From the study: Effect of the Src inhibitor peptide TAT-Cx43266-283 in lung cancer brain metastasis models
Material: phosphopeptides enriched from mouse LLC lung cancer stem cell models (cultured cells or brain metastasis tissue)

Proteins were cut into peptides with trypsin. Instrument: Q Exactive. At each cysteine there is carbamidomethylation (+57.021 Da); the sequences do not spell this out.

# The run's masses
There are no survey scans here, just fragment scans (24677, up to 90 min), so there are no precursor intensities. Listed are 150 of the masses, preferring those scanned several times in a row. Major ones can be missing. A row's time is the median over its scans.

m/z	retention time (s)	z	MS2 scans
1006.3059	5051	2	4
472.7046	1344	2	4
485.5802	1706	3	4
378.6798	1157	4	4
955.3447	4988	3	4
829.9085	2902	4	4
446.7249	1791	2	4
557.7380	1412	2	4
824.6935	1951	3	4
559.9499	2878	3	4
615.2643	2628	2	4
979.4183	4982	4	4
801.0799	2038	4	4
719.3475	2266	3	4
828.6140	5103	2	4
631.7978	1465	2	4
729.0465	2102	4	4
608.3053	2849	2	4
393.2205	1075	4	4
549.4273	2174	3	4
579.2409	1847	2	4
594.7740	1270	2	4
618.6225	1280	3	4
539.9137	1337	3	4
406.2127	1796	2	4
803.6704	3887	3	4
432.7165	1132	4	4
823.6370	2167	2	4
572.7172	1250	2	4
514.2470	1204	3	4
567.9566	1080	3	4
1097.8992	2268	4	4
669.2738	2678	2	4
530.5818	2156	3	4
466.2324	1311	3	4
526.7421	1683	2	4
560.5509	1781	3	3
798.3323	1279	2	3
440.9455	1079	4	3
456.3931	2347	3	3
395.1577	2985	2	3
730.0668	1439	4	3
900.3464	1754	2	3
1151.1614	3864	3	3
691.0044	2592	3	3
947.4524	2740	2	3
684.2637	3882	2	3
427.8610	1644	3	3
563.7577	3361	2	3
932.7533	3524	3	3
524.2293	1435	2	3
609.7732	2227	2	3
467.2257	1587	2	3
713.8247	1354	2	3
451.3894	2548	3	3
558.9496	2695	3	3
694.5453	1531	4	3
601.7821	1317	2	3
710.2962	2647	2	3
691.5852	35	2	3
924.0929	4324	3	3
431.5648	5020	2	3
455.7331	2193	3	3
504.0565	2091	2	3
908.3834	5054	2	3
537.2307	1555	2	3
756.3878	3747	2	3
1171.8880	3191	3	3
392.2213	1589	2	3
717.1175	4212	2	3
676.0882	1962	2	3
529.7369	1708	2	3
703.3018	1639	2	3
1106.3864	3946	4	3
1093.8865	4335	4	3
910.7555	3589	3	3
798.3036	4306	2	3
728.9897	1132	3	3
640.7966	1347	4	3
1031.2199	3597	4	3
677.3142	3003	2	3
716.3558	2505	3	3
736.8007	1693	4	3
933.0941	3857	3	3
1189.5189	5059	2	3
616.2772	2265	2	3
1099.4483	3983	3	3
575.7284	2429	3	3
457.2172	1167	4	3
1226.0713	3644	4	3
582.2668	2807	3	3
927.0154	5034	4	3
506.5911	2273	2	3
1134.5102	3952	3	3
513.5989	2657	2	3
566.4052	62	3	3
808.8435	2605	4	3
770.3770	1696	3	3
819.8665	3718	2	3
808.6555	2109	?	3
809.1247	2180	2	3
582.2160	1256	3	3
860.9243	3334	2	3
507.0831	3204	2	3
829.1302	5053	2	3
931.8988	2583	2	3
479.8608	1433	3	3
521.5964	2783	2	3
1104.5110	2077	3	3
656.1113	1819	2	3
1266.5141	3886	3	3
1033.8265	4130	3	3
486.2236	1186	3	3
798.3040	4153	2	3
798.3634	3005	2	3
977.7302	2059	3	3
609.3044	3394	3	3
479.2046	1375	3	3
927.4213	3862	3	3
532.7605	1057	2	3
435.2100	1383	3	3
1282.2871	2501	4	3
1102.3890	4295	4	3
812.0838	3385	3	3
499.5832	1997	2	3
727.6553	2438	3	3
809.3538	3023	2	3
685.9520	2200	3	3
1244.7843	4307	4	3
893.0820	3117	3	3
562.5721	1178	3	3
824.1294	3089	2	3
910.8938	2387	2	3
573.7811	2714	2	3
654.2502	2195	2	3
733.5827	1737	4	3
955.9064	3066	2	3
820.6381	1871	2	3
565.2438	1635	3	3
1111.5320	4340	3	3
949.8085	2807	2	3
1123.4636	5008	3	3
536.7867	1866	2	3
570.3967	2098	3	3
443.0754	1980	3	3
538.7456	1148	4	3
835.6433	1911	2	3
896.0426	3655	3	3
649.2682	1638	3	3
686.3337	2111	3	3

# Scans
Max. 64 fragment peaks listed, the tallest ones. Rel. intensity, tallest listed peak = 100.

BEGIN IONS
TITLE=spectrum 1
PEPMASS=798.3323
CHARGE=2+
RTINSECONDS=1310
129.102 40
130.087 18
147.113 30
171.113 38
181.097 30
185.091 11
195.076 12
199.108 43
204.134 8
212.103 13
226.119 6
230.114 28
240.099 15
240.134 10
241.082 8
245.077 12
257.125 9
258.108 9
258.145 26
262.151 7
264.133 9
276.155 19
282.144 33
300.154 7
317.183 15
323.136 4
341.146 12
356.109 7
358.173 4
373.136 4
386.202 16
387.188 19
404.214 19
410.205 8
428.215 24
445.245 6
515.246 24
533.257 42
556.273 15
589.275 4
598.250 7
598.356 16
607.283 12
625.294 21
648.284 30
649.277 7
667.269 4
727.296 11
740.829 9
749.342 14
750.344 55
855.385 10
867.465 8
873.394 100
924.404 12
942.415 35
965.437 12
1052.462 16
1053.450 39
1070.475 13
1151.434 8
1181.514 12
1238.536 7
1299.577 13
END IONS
Fragment ions: 147.113 [y1 +K]; 276.155 [y2 +E]; 404.214 [y3 +Q]; 533.257 [y4 +E]; 648.284 [y5 +D]; 873.394 [y7 +PQ]; 199.108 [b2 +PT]; 300.154 [b3 +T]; 428.215 [b4 +Q]; 556.273 [b5 +Q]; 129.102 [y1-18]; 130.087 [y1-17]; 258.145 [y2-18]; 386.202 [y3-18]; 387.188 [y3-17]; 515.246 [y4-18]; 855.385 [y7-18]; 942.415 [y8-98]; 1070.475 [y9-98]; 1151.434 [y9-17]; 1299.577 [y11-98]; 181.097 [b2-18]; 282.144 [b3-18]; 410.205 [b4-18]; 625.294 [b6-98]; 965.437 [b9-98]; 171.113 [a2]; 749.342 [parent-98^2+]; 212.103 [int TQ-18]; 226.119 [int PQ]; 230.114 [int TQ]; 240.099 [int EQ-18]; 245.077 [int DE]; 257.125 [int QQ]; 258.108 [int EQ]; 341.146 [int PQD]; 358.173 [int TQQ]; 373.136 [int QDE]; 598.250 [int PQDEQ]
Call: PTTQQS(ph)PQDEQEK, very high, 99%
Protein: Vacuolar protein sorting-associated protein 35 (Vps35, Q9EQH3)

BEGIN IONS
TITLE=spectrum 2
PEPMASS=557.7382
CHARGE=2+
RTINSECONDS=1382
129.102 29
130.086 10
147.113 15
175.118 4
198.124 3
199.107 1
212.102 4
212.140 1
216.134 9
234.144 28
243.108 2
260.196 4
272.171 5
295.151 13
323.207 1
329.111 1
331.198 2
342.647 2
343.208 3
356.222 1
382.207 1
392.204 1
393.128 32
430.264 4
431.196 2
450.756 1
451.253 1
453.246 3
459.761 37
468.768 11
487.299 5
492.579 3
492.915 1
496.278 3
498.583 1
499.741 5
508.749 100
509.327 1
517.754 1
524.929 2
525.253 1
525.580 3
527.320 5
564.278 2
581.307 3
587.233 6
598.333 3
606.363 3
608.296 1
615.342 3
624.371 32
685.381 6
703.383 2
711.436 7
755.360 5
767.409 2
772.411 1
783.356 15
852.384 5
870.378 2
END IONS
Fragment ions: 147.113 [y1 +K]; 234.144 [y2 +S]; 430.264 [y4 +PV]; 527.320 [y5 +P]; 624.371 [y6 +P]; 129.102 [y1-18]; 130.086 [y1-17]; 216.134 [y2-18]; 606.363 [y6-18]; 393.128 [b3-98]; 587.233 [b5-98]; 342.647 [b6-98^2+]; 783.356 [b7-98]; 870.378 [b8-98]; 508.749 [parent-98^2+]
Call: S(ph)RS(ph)PPPVSK, very high, 99%
Protein: Serine/arginine-rich splicing factor 2 (Srsf2, Q62093)

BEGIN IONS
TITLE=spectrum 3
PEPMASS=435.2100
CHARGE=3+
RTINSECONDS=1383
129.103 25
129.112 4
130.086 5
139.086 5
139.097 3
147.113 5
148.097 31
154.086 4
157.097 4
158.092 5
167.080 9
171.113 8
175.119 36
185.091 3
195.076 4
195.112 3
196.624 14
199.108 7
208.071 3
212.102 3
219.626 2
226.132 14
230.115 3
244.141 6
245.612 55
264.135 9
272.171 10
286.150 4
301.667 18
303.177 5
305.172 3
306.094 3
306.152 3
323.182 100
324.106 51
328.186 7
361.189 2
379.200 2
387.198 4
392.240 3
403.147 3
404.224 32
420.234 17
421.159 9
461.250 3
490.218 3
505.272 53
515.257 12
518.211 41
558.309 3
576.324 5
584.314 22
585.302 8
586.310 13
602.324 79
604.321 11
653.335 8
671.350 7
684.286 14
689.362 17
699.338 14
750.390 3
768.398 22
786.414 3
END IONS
Fragment ions: 175.119 [y1 +R]; 303.177 [y2 +Q]; 404.224 [y3 +T]; 505.272 [y4 +T]; 602.324 [y5 +P]; 301.667 [y5^2+]; 689.362 [y6 +S]; 786.414 [y7 +P]; 324.106 [b2 +RS(ph)]; 421.159 [b3 +P]; 518.211 [b4 +P]; 158.092 [y1-17]; 286.150 [y2-17]; 387.198 [y3-17]; 584.314 [y5-18]; 585.302 [y5-17]; 671.350 [y6-18]; 768.398 [y7-18]; 226.132 [b2-98]; 306.094 [b2-18]; 323.182 [b3-98]; 403.147 [b3-18]; 420.234 [b4-98]; 604.321 [b6-98]; 684.286 [b6-18]; 129.112 [a1]; 490.218 [a4]; 157.097 [int PS-28]; 167.080 [int PS-18]; 171.113 [int PT-28]; 185.091 [int PS]; 195.112 [int PP]; 199.108 [int PT]; 212.102 [int TQ-18]; 230.115 [int TQ]; 379.200 [int PPPS]
Call: RS(ph)PPPSPTTQR, very high, 99%
Protein: Dynamin-3 (Dnm3, Q8BZ98)

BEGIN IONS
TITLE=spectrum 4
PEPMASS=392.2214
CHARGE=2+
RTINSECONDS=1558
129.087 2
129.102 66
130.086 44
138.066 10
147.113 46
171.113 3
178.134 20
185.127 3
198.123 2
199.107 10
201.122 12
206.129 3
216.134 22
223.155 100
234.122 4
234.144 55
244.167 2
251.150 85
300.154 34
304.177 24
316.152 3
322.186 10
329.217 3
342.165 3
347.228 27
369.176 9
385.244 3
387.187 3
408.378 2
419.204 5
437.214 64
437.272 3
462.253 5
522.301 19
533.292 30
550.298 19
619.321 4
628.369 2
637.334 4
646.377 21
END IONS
Fragment ions: 147.113 [y1 +K]; 234.144 [y2 +S]; 347.228 [y3 +L]; 462.253 [y4 +D]; 533.292 [y5 +A]; 646.377 [y6 +L]; 251.150 [b2 +HL]; 322.186 [b3 +A]; 437.214 [b4 +D]; 550.298 [b5 +L]; 637.334 [b6 +S]; 129.102 [y1-18]; 130.086 [y1-17]; 216.134 [y2-18]; 329.217 [y3-18]; 628.369 [y6-18]; 304.177 [b3-18]; 419.204 [b4-18]; 619.321 [b6-18]; 223.155 [a2]; 522.301 [a5]; 185.127 [int LA]; 201.122 [int LS]; 300.154 [int LAD]; 316.152 [int DLS]; 387.187 [int ADLS]
Call: HLADLSK, very high, 99%
Protein: Enolase 1 (ENO1, P00924, Saccharomyces cerevisiae), a common contaminant

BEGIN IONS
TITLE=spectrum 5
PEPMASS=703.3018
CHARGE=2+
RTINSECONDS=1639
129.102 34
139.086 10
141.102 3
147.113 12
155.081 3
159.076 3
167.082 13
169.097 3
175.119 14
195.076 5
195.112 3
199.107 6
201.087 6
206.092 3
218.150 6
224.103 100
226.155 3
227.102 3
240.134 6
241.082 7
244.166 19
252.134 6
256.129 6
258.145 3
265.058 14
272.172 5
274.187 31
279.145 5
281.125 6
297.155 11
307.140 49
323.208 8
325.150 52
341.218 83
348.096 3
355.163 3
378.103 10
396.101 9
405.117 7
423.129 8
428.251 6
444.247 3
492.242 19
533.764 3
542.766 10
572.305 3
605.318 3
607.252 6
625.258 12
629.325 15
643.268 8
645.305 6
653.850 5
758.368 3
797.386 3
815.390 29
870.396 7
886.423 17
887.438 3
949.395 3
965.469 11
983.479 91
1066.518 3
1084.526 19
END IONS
Fragment ions: 147.113 [y1 +K]; 244.166 [y2 +P]; 341.218 [y3 +P]; 428.251 [y4 +S]; 572.305 [y6 +SG]; 629.325 [y7 +G]; 758.368 [y8 +E]; 815.390 [y9 +G]; 886.423 [y10 +A]; 983.479 [y11 +P]; 492.242 [y11^2+]; 1084.526 [y12 +T]; 542.766 [y12^2+]; 265.058 [b2 +S(ph)P]; 423.129 [b4 +GT]; 129.102 [y1-18]; 226.155 [y2-18]; 323.208 [y3-18]; 797.386 [y9-18]; 965.469 [y11-18]; 1066.518 [y12-18]; 533.764 [y12-18^2+]; 167.082 [b2-98]; 224.103 [b3-98]; 325.150 [b4-98]; 405.117 [b4-18]; 141.102 [int PA-28]; 155.081 [int PG]; 159.076 [int GT]; 169.097 [int PA]; 195.112 [int PP]; 199.107 [int TP]; 256.129 [int PGT]; 355.163 [int PAGE]
Call: S(ph)PGTPAGEGSGSPPK, very high, 99%
Protein: Alpha-adducin (Add1, Q9QYC0)

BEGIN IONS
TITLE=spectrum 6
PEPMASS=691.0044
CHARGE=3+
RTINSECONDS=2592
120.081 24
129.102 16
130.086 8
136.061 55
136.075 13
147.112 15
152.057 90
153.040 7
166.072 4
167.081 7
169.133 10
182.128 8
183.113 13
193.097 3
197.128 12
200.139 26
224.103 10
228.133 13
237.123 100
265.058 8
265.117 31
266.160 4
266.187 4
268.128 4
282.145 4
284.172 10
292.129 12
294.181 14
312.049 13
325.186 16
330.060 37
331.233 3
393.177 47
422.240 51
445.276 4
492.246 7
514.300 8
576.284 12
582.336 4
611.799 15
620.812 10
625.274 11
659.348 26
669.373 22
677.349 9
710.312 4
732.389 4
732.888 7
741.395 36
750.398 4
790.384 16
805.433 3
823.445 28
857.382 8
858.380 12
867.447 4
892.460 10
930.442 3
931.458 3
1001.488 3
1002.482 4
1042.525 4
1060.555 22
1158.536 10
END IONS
Fragment ions: 147.112 [y1 +K]; 331.233 [y3 +AL]; 445.276 [y4 +N]; 582.336 [y5 +H]; 669.373 [y6 +S]; 823.445 [y8 +PG]; 1158.536 [y11 +PAS(ph)]; 790.384 [y15^2+]; 265.117 [b2 +TY]; 393.177 [b3 +Q]; 492.246 [b4 +V]; 129.102 [y1-18]; 130.086 [y1-17]; 805.433 [y8-18]; 892.460 [y9-98]; 1060.555 [y11-98]; 741.395 [y15-98^2+]; 237.123 [a2]; 294.181 [int VPP]; 325.186 [int QVP]; 422.240 [int QVPP]; 136.075 [imm(Y)]
Call: TYQVPPVQPAS(ph)PGSHNALK, very high, 99%
Protein: WD repeat-containing protein 7 (Wdr7, Q920I9)

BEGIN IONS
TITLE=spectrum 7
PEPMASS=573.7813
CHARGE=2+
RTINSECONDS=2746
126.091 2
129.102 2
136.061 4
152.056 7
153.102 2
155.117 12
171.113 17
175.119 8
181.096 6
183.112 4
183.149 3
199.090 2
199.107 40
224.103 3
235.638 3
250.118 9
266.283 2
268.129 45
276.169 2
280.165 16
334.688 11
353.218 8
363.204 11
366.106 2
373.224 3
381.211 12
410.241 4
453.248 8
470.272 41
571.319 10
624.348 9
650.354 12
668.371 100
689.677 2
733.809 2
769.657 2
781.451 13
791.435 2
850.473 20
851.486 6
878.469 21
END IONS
Fragment ions: 175.119 [y1 +R]; 276.169 [y2 +T]; 470.272 [y4 +PP]; 571.319 [y5 +T]; 668.371 [y6 +P]; 334.688 [y6^2+]; 781.451 [y7 +L]; 199.107 [b2 +TP]; 366.106 [b3 +S(ph)]; 453.248 [y4-17]; 850.473 [y8-98]; 181.096 [b2-18]; 268.129 [b3-98]; 381.211 [b4-98]; 171.113 [a2]
Call: TPS(ph)LPTPPTR, high, 95%
Protein: Microtubule-associated protein tau (Mapt, P10637)

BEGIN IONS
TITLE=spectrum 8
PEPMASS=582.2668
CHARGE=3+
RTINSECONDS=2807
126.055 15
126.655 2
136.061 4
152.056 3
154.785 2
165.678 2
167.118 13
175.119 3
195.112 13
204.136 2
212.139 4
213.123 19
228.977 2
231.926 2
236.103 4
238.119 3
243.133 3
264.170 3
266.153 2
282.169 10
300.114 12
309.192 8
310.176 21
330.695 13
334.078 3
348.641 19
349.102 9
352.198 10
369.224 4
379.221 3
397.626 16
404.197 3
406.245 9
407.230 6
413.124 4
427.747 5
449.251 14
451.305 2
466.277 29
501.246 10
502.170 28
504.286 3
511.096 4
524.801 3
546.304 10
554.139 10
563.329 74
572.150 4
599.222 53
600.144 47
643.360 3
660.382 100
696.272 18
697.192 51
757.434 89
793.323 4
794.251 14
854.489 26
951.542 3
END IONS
Fragment ions: 175.119 [y1 +R]; 369.224 [y3 +PP]; 466.277 [y4 +P]; 563.329 [y5 +P]; 282.169 [y5^2+]; 660.382 [y6 +P]; 330.695 [y6^2+]; 757.434 [y7 +P]; 379.221 [y7^2+]; 854.489 [y8 +P]; 427.747 [y8^2+]; 951.542 [y9 +P]; 524.801 [y10^2+ +P]; 600.144 [b5]; 697.192 [b6 +P]; 794.251 [b7 +P]; 352.198 [y3-17]; 449.251 [y4-17]; 546.304 [y5-17]; 643.360 [y6-17]; 334.078 [b3-98]; 511.096 [b4-18]; 502.170 [b5-98]; 599.222 [b6-98]; 696.272 [b7-98]; 793.323 [b8-98]; 572.150 [a5]; 167.118 [int PP-28]; 195.112 [int PP]
Call: S(ph)PS(ph)PAPPPPPPPPPPR, very high, 99%
Protein: Serine/arginine repetitive matrix protein 1 (Srrm1, Q52KI8)

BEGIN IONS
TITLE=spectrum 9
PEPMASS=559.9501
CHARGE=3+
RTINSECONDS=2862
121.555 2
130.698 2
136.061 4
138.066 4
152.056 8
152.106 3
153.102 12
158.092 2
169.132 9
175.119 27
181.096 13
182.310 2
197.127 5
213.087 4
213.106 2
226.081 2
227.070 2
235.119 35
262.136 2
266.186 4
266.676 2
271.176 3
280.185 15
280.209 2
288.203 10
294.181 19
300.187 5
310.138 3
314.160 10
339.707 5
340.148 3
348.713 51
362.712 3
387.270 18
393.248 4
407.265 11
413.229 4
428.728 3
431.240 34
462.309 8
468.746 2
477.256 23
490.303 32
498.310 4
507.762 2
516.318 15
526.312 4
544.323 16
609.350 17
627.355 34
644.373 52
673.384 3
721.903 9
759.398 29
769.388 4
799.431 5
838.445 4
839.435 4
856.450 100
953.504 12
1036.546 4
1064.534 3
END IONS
Fragment ions: 175.119 [y1 +R]; 288.203 [y2 +I]; 387.270 [y3 +V]; 516.318 [y4 +E]; 644.373 [y5 +Q]; 759.398 [y6 +D]; 856.450 [y7 +P]; 428.728 [y7^2+]; 953.504 [y8 +P]; 477.256 [y8^2+]; 235.119 [b2 +HP]; 431.240 [b4 +PV]; 544.323 [b5 +L]; 158.092 [y1-17]; 271.176 [y2-17]; 838.445 [y7-18]; 1036.546 [y9-98]; 721.903 [y13-98^2+]; 314.160 [b3-18]; 413.229 [b4-18]; 526.312 [b5-18]; 627.355 [b6-98]; 362.712 [b7-98^2+]; 468.746 [b9-98^2+]; 169.132 [int PV-28]; 197.127 [int PV]; 213.087 [int PD]; 294.181 [int PPV]; 310.138 [int PPD]; 407.265 [int PPVL]
Call: HPPVLT(ph)PPDQEVIR, very high, 99%
Protein: Isoform Beta-II of Protein kinase C beta type (Prkcb, P68404-2)

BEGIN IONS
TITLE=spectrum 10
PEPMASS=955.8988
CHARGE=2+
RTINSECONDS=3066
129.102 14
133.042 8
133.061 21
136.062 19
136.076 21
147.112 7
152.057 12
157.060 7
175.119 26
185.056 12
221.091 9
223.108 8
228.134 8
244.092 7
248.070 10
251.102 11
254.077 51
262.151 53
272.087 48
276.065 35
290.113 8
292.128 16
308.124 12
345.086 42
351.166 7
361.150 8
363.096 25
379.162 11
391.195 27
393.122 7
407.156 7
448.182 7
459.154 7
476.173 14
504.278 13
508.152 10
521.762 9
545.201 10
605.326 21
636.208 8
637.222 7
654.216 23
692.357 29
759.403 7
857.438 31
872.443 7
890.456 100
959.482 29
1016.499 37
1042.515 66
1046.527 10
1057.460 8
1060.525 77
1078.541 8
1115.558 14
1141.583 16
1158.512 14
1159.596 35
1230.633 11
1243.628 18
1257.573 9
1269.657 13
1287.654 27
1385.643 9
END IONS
Fragment ions: 175.119 [y1 +R]; 262.151 [y2 +S]; 391.195 [y3 +E]; 504.278 [y4 +L]; 605.326 [y5 +T]; 692.357 [y6 +S]; 890.456 [y8 +PT]; 1057.460 [y9 +S(ph)]; 1158.512 [y10 +T]; 1257.573 [y11 +V]; 1385.643 [y13 +GA]; 276.065 [b2 +DC]; 363.096 [b3 +S]; 654.216 [b6 +YGA]; 872.443 [y8-18]; 959.482 [y9-98]; 1060.525 [y10-98]; 1159.596 [y11-98]; 1230.633 [y12-98]; 1287.654 [y13-98]; 345.086 [b3-18]; 508.152 [b4-18]; 636.208 [b6-18]; 248.070 [a2]; 221.091 [int YG]; 223.108 [int SY-28]; 228.134 [int GAV]; 251.102 [int SY]; 290.113 [int SYG-18]; 292.128 [int YGA]; 308.124 [int SYG]; 379.162 [int SYGA]; 133.042 [imm(C(cam))]; 136.076 [imm(Y)]
Call: DCSYGAVTS(ph)PTSTLESR, very high, 99%
Protein: Protein TANC2 (Tanc2, A2A690)

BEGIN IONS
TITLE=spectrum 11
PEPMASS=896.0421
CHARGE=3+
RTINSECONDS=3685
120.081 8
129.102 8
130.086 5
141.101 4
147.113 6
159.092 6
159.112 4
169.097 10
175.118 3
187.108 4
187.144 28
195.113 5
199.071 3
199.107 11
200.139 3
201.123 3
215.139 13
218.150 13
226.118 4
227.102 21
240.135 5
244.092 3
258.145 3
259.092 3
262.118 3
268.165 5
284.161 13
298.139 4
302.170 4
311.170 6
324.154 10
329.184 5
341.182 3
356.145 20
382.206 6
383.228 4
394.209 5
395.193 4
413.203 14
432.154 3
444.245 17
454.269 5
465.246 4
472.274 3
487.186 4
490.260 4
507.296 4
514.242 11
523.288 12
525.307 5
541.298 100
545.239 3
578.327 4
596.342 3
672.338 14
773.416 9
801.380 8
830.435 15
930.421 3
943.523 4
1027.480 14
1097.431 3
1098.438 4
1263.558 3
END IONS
Fragment ions: 147.113 [y1 +K]; 218.150 [y2 +A]; 444.245 [y4 +PE]; 541.298 [y5 +P]; 672.338 [y6 +M]; 801.380 [y7 +E]; 930.421 [y8 +E]; 1027.480 [y9 +P]; 514.242 [y9^2+]; 215.139 [b2 +TL]; 302.170 [b3 +S]; 472.274 [b5 +VA]; 129.102 [y1-18]; 130.086 [y1-17]; 200.139 [y2-18]; 201.123 [y2-17]; 329.184 [y3-18]; 523.288 [y5-18]; 284.161 [b3-18]; 383.228 [b4-18]; 454.269 [b5-18]; 525.307 [b6-18]; 596.342 [b7-18]; 187.144 [a2]; 159.112 [int SV-28]; 169.097 [int SV-18]; 187.108 [int SV]; 195.113 [int PP]; 199.107 [int EP-28]; 227.102 [int EP]; 240.135 [int SVA-18]; 244.092 [int NE]; 258.145 [int SVA]; 259.092 [int EE]; 262.118 [int FN]; 298.139 [int PEA]; 324.154 [int PPE]; 356.145 [int EPE]; 395.193 [int PPEA]; 487.186 [int PEEM]; 120.081 [imm(F)]
Call: TLSVAAAFNEDEDS(ph)EPEEMPPEAK, high, 85%
Protein: PEST proteolytic signal-containing nuclear protein (Pcnp, Q6P8I4)

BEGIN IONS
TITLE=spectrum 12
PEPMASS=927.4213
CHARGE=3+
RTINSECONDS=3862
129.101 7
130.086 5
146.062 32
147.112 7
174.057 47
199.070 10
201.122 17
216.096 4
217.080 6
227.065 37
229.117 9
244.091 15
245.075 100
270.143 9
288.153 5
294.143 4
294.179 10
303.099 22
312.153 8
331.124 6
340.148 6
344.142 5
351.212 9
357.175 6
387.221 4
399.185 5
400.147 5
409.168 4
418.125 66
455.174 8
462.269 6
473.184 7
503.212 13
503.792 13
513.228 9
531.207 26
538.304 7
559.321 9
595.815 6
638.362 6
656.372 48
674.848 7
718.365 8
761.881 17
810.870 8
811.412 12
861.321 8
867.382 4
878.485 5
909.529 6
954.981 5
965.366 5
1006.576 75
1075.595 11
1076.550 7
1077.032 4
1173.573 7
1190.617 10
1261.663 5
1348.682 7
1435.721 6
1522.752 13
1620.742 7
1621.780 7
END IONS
Fragment ions: 147.112 [y1 +K]; 294.179 [y2 +F]; 462.269 [y4 +PA]; 559.321 [y5 +P]; 656.372 [y6 +P]; 909.529 [y8 +PR]; 1006.576 [y9 +P]; 503.792 [y9^2+]; 1173.573 [y10 +S(ph)]; 1620.742 [y15]; 810.870 [y15^2+]; 174.057 [b1 +(ac)-M]; 303.099 [b2 +E]; 418.125 [b3 +D]; 531.207 [b4 +I]; 861.321 [b7 +DQS]; 129.101 [y1-18]; 130.086 [y1-17]; 1075.595 [y10-98]; 538.304 [y10-98^2+]; 1190.617 [y11-98]; 595.815 [y11-98^2+]; 1261.663 [y12-98]; 1348.682 [y13-98]; 674.848 [y13-98^2+]; 1435.721 [y14-98]; 718.365 [y14-98^2+]; 1522.752 [y15-98]; 761.881 [y15-98^2+]; 811.412 [y16-98^2+]; 954.981 [y19-98^2+]; 146.062 [a1]; 503.212 [a4]; 201.122 [int SL]; 216.096 [int QS]; 217.080 [int ED-28]; 227.065 [int ED-18]; 229.117 [int DI]; 244.091 [int DQ]; 245.075 [int ED]; 270.143 [int SSL-18]; 288.153 [int SSL]; 331.124 [int DQS]; 344.142 [int DID]; 351.212 [int PPR]; 357.175 [int IDQ]; 387.221 [int SSLV]; 473.184 [int EDID]
Call: (ac)-MEDIDQSSLVSSSADS(ph)PPRPPPAFK, very high, 99%
Protein: Reticulon-4 (Rtn4, Q99P72)

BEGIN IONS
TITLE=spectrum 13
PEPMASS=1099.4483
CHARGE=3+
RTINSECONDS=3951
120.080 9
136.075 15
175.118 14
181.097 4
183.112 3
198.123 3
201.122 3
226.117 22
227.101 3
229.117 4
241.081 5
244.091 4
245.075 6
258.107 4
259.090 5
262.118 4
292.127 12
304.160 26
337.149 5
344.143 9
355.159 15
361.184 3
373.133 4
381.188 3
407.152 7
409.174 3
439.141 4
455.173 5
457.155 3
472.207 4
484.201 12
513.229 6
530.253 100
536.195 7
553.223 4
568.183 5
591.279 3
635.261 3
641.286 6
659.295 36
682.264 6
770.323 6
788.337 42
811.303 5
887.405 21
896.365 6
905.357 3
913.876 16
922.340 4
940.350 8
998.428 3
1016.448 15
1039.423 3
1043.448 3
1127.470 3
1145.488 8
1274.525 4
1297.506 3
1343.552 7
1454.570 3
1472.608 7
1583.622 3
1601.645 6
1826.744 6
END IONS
Fragment ions: 175.118 [y1 +R]; 304.160 [y2 +E]; 530.253 [y4 +PE]; 659.295 [y5 +E]; 788.337 [y6 +E]; 887.405 [y7 +V]; 1016.448 [y8 +E]; 1145.488 [y9 +E]; 1274.525 [y10 +E]; 292.127 [b2 +YQ]; 407.152 [b3 +D]; 536.195 [b4 +E]; 635.261 [b5 +V]; 896.365 [b8 +FGG]; 1043.448 [b9 +F]; 513.229 [y4-17]; 641.286 [y5-18]; 770.323 [y6-18]; 998.428 [y8-18]; 1127.470 [y9-18]; 1343.552 [y11-98]; 1601.645 [y13-98]; 1826.744 [y15-98]; 913.876 [y15-98^2+]; 183.112 [int VT-18]; 198.123 [int PQ-28]; 201.122 [int VT]; 226.117 [int PQ]; 227.101 [int EP]; 229.117 [int EV]; 241.081 [int EE-18]; 244.091 [int QD]; 245.075 [int DE]; 258.107 [int QE]; 259.090 [int EE]; 262.118 [int FGG]; 337.149 [int EPQ-18]; 344.143 [int DEV]; 355.159 [int EPQ]; 361.184 [int VFGG]; 373.133 [int QDE]; 484.201 [int EPQE]; 120.080 [imm(F)]; 136.075 [imm(Y)]
Call: YQDEVFGGFVTEPQEES(ph)EEEVEEPEER, very high, 99%
Protein: Ras GTPase-activating protein-binding protein 1 (G3bp1, P97855)

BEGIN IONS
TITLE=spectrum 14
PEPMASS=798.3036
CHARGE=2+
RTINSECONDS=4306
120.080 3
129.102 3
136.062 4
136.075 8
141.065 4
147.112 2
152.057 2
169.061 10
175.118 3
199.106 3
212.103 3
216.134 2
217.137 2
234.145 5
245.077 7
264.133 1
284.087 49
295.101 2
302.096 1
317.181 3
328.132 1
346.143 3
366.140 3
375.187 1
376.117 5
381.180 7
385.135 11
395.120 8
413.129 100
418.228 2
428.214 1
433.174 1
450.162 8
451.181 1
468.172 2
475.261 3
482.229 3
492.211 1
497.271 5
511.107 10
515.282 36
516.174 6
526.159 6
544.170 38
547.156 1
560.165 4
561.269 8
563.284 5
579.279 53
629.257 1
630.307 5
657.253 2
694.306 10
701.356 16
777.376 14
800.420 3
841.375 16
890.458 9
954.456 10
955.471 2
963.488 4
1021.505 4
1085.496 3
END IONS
Fragment ions: 147.112 [y1 +K]; 234.145 [y2 +S]; 381.180 [y3 +M(ox)]; 482.229 [y4 +T]; 579.279 [y5 +P]; 694.306 [y6 +D]; 841.375 [y7 +F]; 954.456 [y8 +I]; 1085.496 [y9 +M]; 511.107 [b4]; 129.102 [y1-18]; 216.134 [y2-18]; 317.181 [y3-64]; 418.228 [y4-64]; 515.282 [y5-64]; 561.269 [y5-18]; 630.307 [y6-64]; 777.376 [y7-64]; 890.458 [y8-64]; 1021.505 [y9-64]; 169.061 [b2-98]; 284.087 [b3-98]; 413.129 [b4-98]; 544.170 [b5-98]; 657.253 [b6-98]; 199.106 [int PT]; 245.077 [int DE]; 302.096 [int GDE]; 328.132 [int PTM(ox)-18]; 346.143 [int PTM(ox)]; 376.117 [int DEM]; 433.174 [int PTM(ox)S]; 120.080 [imm(F)]
Call: (ac)-S(ph)GDEMIFDPTM(ox)SK, very high, 99%
Protein: Eukaryotic translation initiation factor 2 subunit 2 (Eif2s2, Q99L45)

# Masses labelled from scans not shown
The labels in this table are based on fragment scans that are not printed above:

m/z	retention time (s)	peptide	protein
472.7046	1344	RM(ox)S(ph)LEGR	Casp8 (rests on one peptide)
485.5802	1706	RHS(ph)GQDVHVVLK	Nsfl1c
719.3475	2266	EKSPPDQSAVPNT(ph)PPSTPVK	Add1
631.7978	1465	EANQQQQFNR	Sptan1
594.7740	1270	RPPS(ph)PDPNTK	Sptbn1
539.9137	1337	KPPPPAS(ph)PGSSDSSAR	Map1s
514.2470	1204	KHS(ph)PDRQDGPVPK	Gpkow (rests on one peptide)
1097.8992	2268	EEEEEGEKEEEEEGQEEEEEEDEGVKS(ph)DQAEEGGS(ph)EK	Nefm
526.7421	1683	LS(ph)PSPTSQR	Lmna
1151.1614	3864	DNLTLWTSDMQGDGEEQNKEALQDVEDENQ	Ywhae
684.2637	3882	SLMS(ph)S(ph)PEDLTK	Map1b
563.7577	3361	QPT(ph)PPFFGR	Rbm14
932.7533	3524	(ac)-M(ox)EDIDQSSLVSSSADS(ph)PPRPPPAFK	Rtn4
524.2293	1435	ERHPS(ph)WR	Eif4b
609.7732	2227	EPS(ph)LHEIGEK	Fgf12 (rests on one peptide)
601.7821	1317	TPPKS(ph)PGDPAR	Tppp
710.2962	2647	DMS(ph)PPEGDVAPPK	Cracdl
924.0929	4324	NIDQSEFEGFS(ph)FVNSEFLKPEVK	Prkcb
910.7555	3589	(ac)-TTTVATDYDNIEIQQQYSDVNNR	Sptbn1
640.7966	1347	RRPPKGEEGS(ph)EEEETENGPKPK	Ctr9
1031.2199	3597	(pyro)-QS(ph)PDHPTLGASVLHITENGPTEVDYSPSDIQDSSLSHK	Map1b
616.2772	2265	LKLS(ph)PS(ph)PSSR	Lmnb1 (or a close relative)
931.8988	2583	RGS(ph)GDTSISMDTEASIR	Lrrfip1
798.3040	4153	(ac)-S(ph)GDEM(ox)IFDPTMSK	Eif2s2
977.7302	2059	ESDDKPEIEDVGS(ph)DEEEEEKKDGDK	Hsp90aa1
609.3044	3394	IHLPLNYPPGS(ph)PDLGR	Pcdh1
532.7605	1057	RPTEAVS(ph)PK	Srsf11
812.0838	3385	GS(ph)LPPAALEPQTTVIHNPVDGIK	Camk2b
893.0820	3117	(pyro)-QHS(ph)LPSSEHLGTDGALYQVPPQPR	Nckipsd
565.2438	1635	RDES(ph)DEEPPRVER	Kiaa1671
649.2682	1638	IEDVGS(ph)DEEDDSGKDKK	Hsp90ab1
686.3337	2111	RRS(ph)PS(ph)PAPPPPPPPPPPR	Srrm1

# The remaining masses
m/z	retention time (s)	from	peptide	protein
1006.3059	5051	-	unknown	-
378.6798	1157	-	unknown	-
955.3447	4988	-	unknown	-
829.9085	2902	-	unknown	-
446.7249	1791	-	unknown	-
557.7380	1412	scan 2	S(ph)RS(ph)PPPVSK	Srsf2
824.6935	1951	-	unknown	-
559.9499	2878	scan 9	HPPVLT(ph)PPDQEVIR	Prkcb
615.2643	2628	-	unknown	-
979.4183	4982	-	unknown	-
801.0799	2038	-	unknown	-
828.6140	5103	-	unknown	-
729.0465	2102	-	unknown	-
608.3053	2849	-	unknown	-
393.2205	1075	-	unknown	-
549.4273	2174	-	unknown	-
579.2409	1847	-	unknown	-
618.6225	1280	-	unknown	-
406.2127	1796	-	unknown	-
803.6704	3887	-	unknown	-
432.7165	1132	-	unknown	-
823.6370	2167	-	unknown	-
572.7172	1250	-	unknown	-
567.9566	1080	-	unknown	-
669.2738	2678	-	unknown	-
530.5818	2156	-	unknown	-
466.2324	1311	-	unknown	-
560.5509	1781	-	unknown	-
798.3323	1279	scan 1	PTTQQS(ph)PQDEQEK	Vps35
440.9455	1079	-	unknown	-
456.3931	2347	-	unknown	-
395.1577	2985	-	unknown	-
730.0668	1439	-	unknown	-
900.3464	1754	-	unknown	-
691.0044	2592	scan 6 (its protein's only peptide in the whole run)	TYQVPPVQPAS(ph)PGSHNALK	Wdr7 (rests on one peptide)
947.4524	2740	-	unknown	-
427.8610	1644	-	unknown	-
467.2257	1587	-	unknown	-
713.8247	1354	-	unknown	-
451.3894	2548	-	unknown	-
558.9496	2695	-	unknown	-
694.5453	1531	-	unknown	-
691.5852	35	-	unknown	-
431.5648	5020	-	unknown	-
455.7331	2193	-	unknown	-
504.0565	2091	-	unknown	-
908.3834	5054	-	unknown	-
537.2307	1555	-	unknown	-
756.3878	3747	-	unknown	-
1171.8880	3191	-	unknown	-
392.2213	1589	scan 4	HLADLSK	ENO1 of Saccharomyces cerevisiae, a contaminant
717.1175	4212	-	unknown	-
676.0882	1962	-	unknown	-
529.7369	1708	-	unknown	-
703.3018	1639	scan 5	S(ph)PGTPAGEGSGSPPK	Add1
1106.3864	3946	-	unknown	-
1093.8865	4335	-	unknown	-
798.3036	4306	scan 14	(ac)-S(ph)GDEMIFDPTM(ox)SK	Eif2s2
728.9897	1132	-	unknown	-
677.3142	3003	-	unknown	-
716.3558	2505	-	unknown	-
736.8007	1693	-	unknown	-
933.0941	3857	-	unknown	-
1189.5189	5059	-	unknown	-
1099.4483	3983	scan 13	YQDEVFGGFVTEPQEES(ph)EEEVEEPEER	G3bp1
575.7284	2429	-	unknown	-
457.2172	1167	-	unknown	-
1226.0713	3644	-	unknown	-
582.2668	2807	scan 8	S(ph)PS(ph)PAPPPPPPPPPPR	Srrm1
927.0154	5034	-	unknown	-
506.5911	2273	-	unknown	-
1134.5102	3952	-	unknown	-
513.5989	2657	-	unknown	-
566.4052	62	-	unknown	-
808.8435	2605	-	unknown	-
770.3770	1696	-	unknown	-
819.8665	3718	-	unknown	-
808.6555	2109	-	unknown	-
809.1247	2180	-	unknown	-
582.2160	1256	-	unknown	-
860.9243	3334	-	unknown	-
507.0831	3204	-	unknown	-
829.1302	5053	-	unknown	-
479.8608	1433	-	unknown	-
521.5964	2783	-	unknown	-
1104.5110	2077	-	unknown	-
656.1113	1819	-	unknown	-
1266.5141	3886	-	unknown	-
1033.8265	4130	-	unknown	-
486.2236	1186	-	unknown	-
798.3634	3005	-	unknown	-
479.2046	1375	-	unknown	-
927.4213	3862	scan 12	(ac)-MEDIDQSSLVSSSADS(ph)PPRPPPAFK	Rtn4
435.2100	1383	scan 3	RS(ph)PPPSPTTQR	Dnm3
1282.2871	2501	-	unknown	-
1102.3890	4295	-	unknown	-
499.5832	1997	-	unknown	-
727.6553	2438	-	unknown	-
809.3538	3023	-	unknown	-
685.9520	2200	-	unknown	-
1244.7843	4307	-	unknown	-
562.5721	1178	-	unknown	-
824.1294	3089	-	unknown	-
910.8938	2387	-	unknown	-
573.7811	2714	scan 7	TPS(ph)LPTPPTR	Mapt
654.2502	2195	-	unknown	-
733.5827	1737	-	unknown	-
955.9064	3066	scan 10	DCSYGAVTS(ph)PTSTLESR	Tanc2
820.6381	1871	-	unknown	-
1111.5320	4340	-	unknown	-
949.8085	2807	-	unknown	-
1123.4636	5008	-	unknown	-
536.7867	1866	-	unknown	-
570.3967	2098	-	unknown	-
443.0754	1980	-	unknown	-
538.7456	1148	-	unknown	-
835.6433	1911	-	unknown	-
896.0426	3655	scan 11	TLSVAAAFNEDEDS(ph)EPEEMPPEAK	Pcnp

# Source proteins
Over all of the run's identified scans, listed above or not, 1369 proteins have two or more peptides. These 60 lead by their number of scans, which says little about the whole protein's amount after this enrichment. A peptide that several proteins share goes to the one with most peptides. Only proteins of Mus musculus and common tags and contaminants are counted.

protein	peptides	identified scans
Microtubule-associated protein 1B (Map1b, P14873)	63	154
Microtubule-associated protein 1A (Map1a, Q9QYR6)	45	114
Serine/arginine repetitive matrix protein 2 (Srrm2, Q8BTI8)	55	112
Serine/arginine repetitive matrix protein 1 (Srrm1, Q52KI8)	34	109
AHNAK nucleoprotein (Ahnak, E9Q616)	61	102
Neurofilament heavy polypeptide (Nefh, P19246)	42	74
Ankyrin-2 (Ank2, Q8C8R3)	40	69
Neurofilament medium polypeptide (Nefm, P08553)	23	64
Microtubule-associated protein 2 (Map2, P20357)	25	57
Protein piccolo (Pclo, Q9QYX7)	28	51
Alpha-adducin (Add1, Q9QYC0)	18	50
Spectrin beta chain, non-erythrocytic 1 (Sptbn1, Q62261)	18	47
Heat shock protein HSP 90-beta (Hsp90ab1, P11499)	23	43
Tubulin beta-2A chain (Tubb2a, Q7TMM9)	22	42
Serine protease 1 (PRSS1, P00760, Bos taurus), a common contaminant	15	41
Actin, cytoplasmic 2 (Actg1, P63260)	21	39
Prostaglandin E synthase 3 (Ptges3, Q9R0Q7)	6	38
Vimentin (Vim, P20152)	24	37
Band 4.1-like protein 1 (Epb41l1, Q9Z2H5)	18	37
Beta-adducin (Add2, Q9QYB8)	19	36
Nucleophosmin (Npm1, Q61937)	15	36
Albumin (Alb, P07724)	23	35
Protein bassoon (Bsn, O88737)	21	35
Microtubule-associated protein tau (Mapt, P10637)	15	35
Isoform 4 of Myelin basic protein (Mbp, P04370-4)	13	34
Tubulin polymerization-promoting protein (Tppp, Q7TQD2)	5	34
Reticulon-4 (Rtn4, Q99P72)	15	33
Thyroid hormone receptor-associated protein 3 (Thrap3, Q569Z6)	22	32
Enolase 1 (ENO1, P00924, Saccharomyces cerevisiae), a common contaminant	15	32
Neurofilament light polypeptide (Nefl, P08551)	14	32
Bcl-2-associated transcription factor 1 (Bclaf1, Q8K019)	19	31
Microtubule-associated protein 4 (Map4, P27546)	16	31
Stathmin (Stmn1, P54227)	9	31
Alpha-2-HS-glycoprotein (Ahsg, P29699)	4	30
Dihydropyrimidinase-related protein 2 (Dpysl2, A0AAQ4VMY7)	17	29
Tubulin alpha-1B chain (Tuba1b, P05213) (or a close relative)	14	29
Heat shock protein HSP 90-alpha (Hsp90aa1, P07901)	13	29
14-3-3 protein zeta/delta (Ywhaz, P63101)	11	29
Calcium/calmodulin-dependent protein kinase type II subunit alpha (Camk2a, P11798)	11	29
Heat shock cognate 71 kDa protein (Hspa8, P63017)	18	28
Nuclear ubiquitous casein and cyclin-dependent kinase substrate 1 (Nucks1, Q80XU3)	9	28
SRC kinase signaling inhibitor 1 (Srcin1, Q9QWI6)	18	27
14-3-3 protein epsilon (Ywhae, P62259)	8	27
SH3-containing GRB2-like protein 3-interacting protein 1 (Sgip1, Q8VD37)	13	26
Myosin-9 (Myh9, Q8VDD5)	7	24
182 kDa tankyrase-1-binding protein (Tnks1bp1, P58871)	20	23
Capping protein inhibiting regulator of actin like (Cracdl, E9Q3M9)	14	23
Apoptotic chromatin condensation inducer in the nucleus (Acin1, Q9JIX8)	13	23
Synapsin-1 (Syn1, O88935)	10	23
High mobility group protein HMG-I/HMG-Y (Hmga1, P17095)	6	23
Regulating synaptic membrane exocytosis protein 1 (Rims1, Q99NE5)	16	22
Transcriptional regulator ATRX (Atrx, Q61687)	14	22
PC4 and SFRS1-interacting protein (Psip1, Q99JF8)	9	22
Large ribosomal subunit protein P2 (Rplp2, P99027)	5	22
Nestin (Nes, Q6P5H2)	14	21
La-related protein 1 (Larp1, Q6ZQ58)	13	21
Heterogeneous nuclear ribonucleoproteins C1/C2 (Hnrnpc, Q9Z204)	5	21
Transformer-2 protein homolog beta (Tra2b, P62996)	5	21
Synaptopodin (Synpo, E9Q3E2)	15	20
Tight junction protein 1 (Tjp1, P39447)	12	20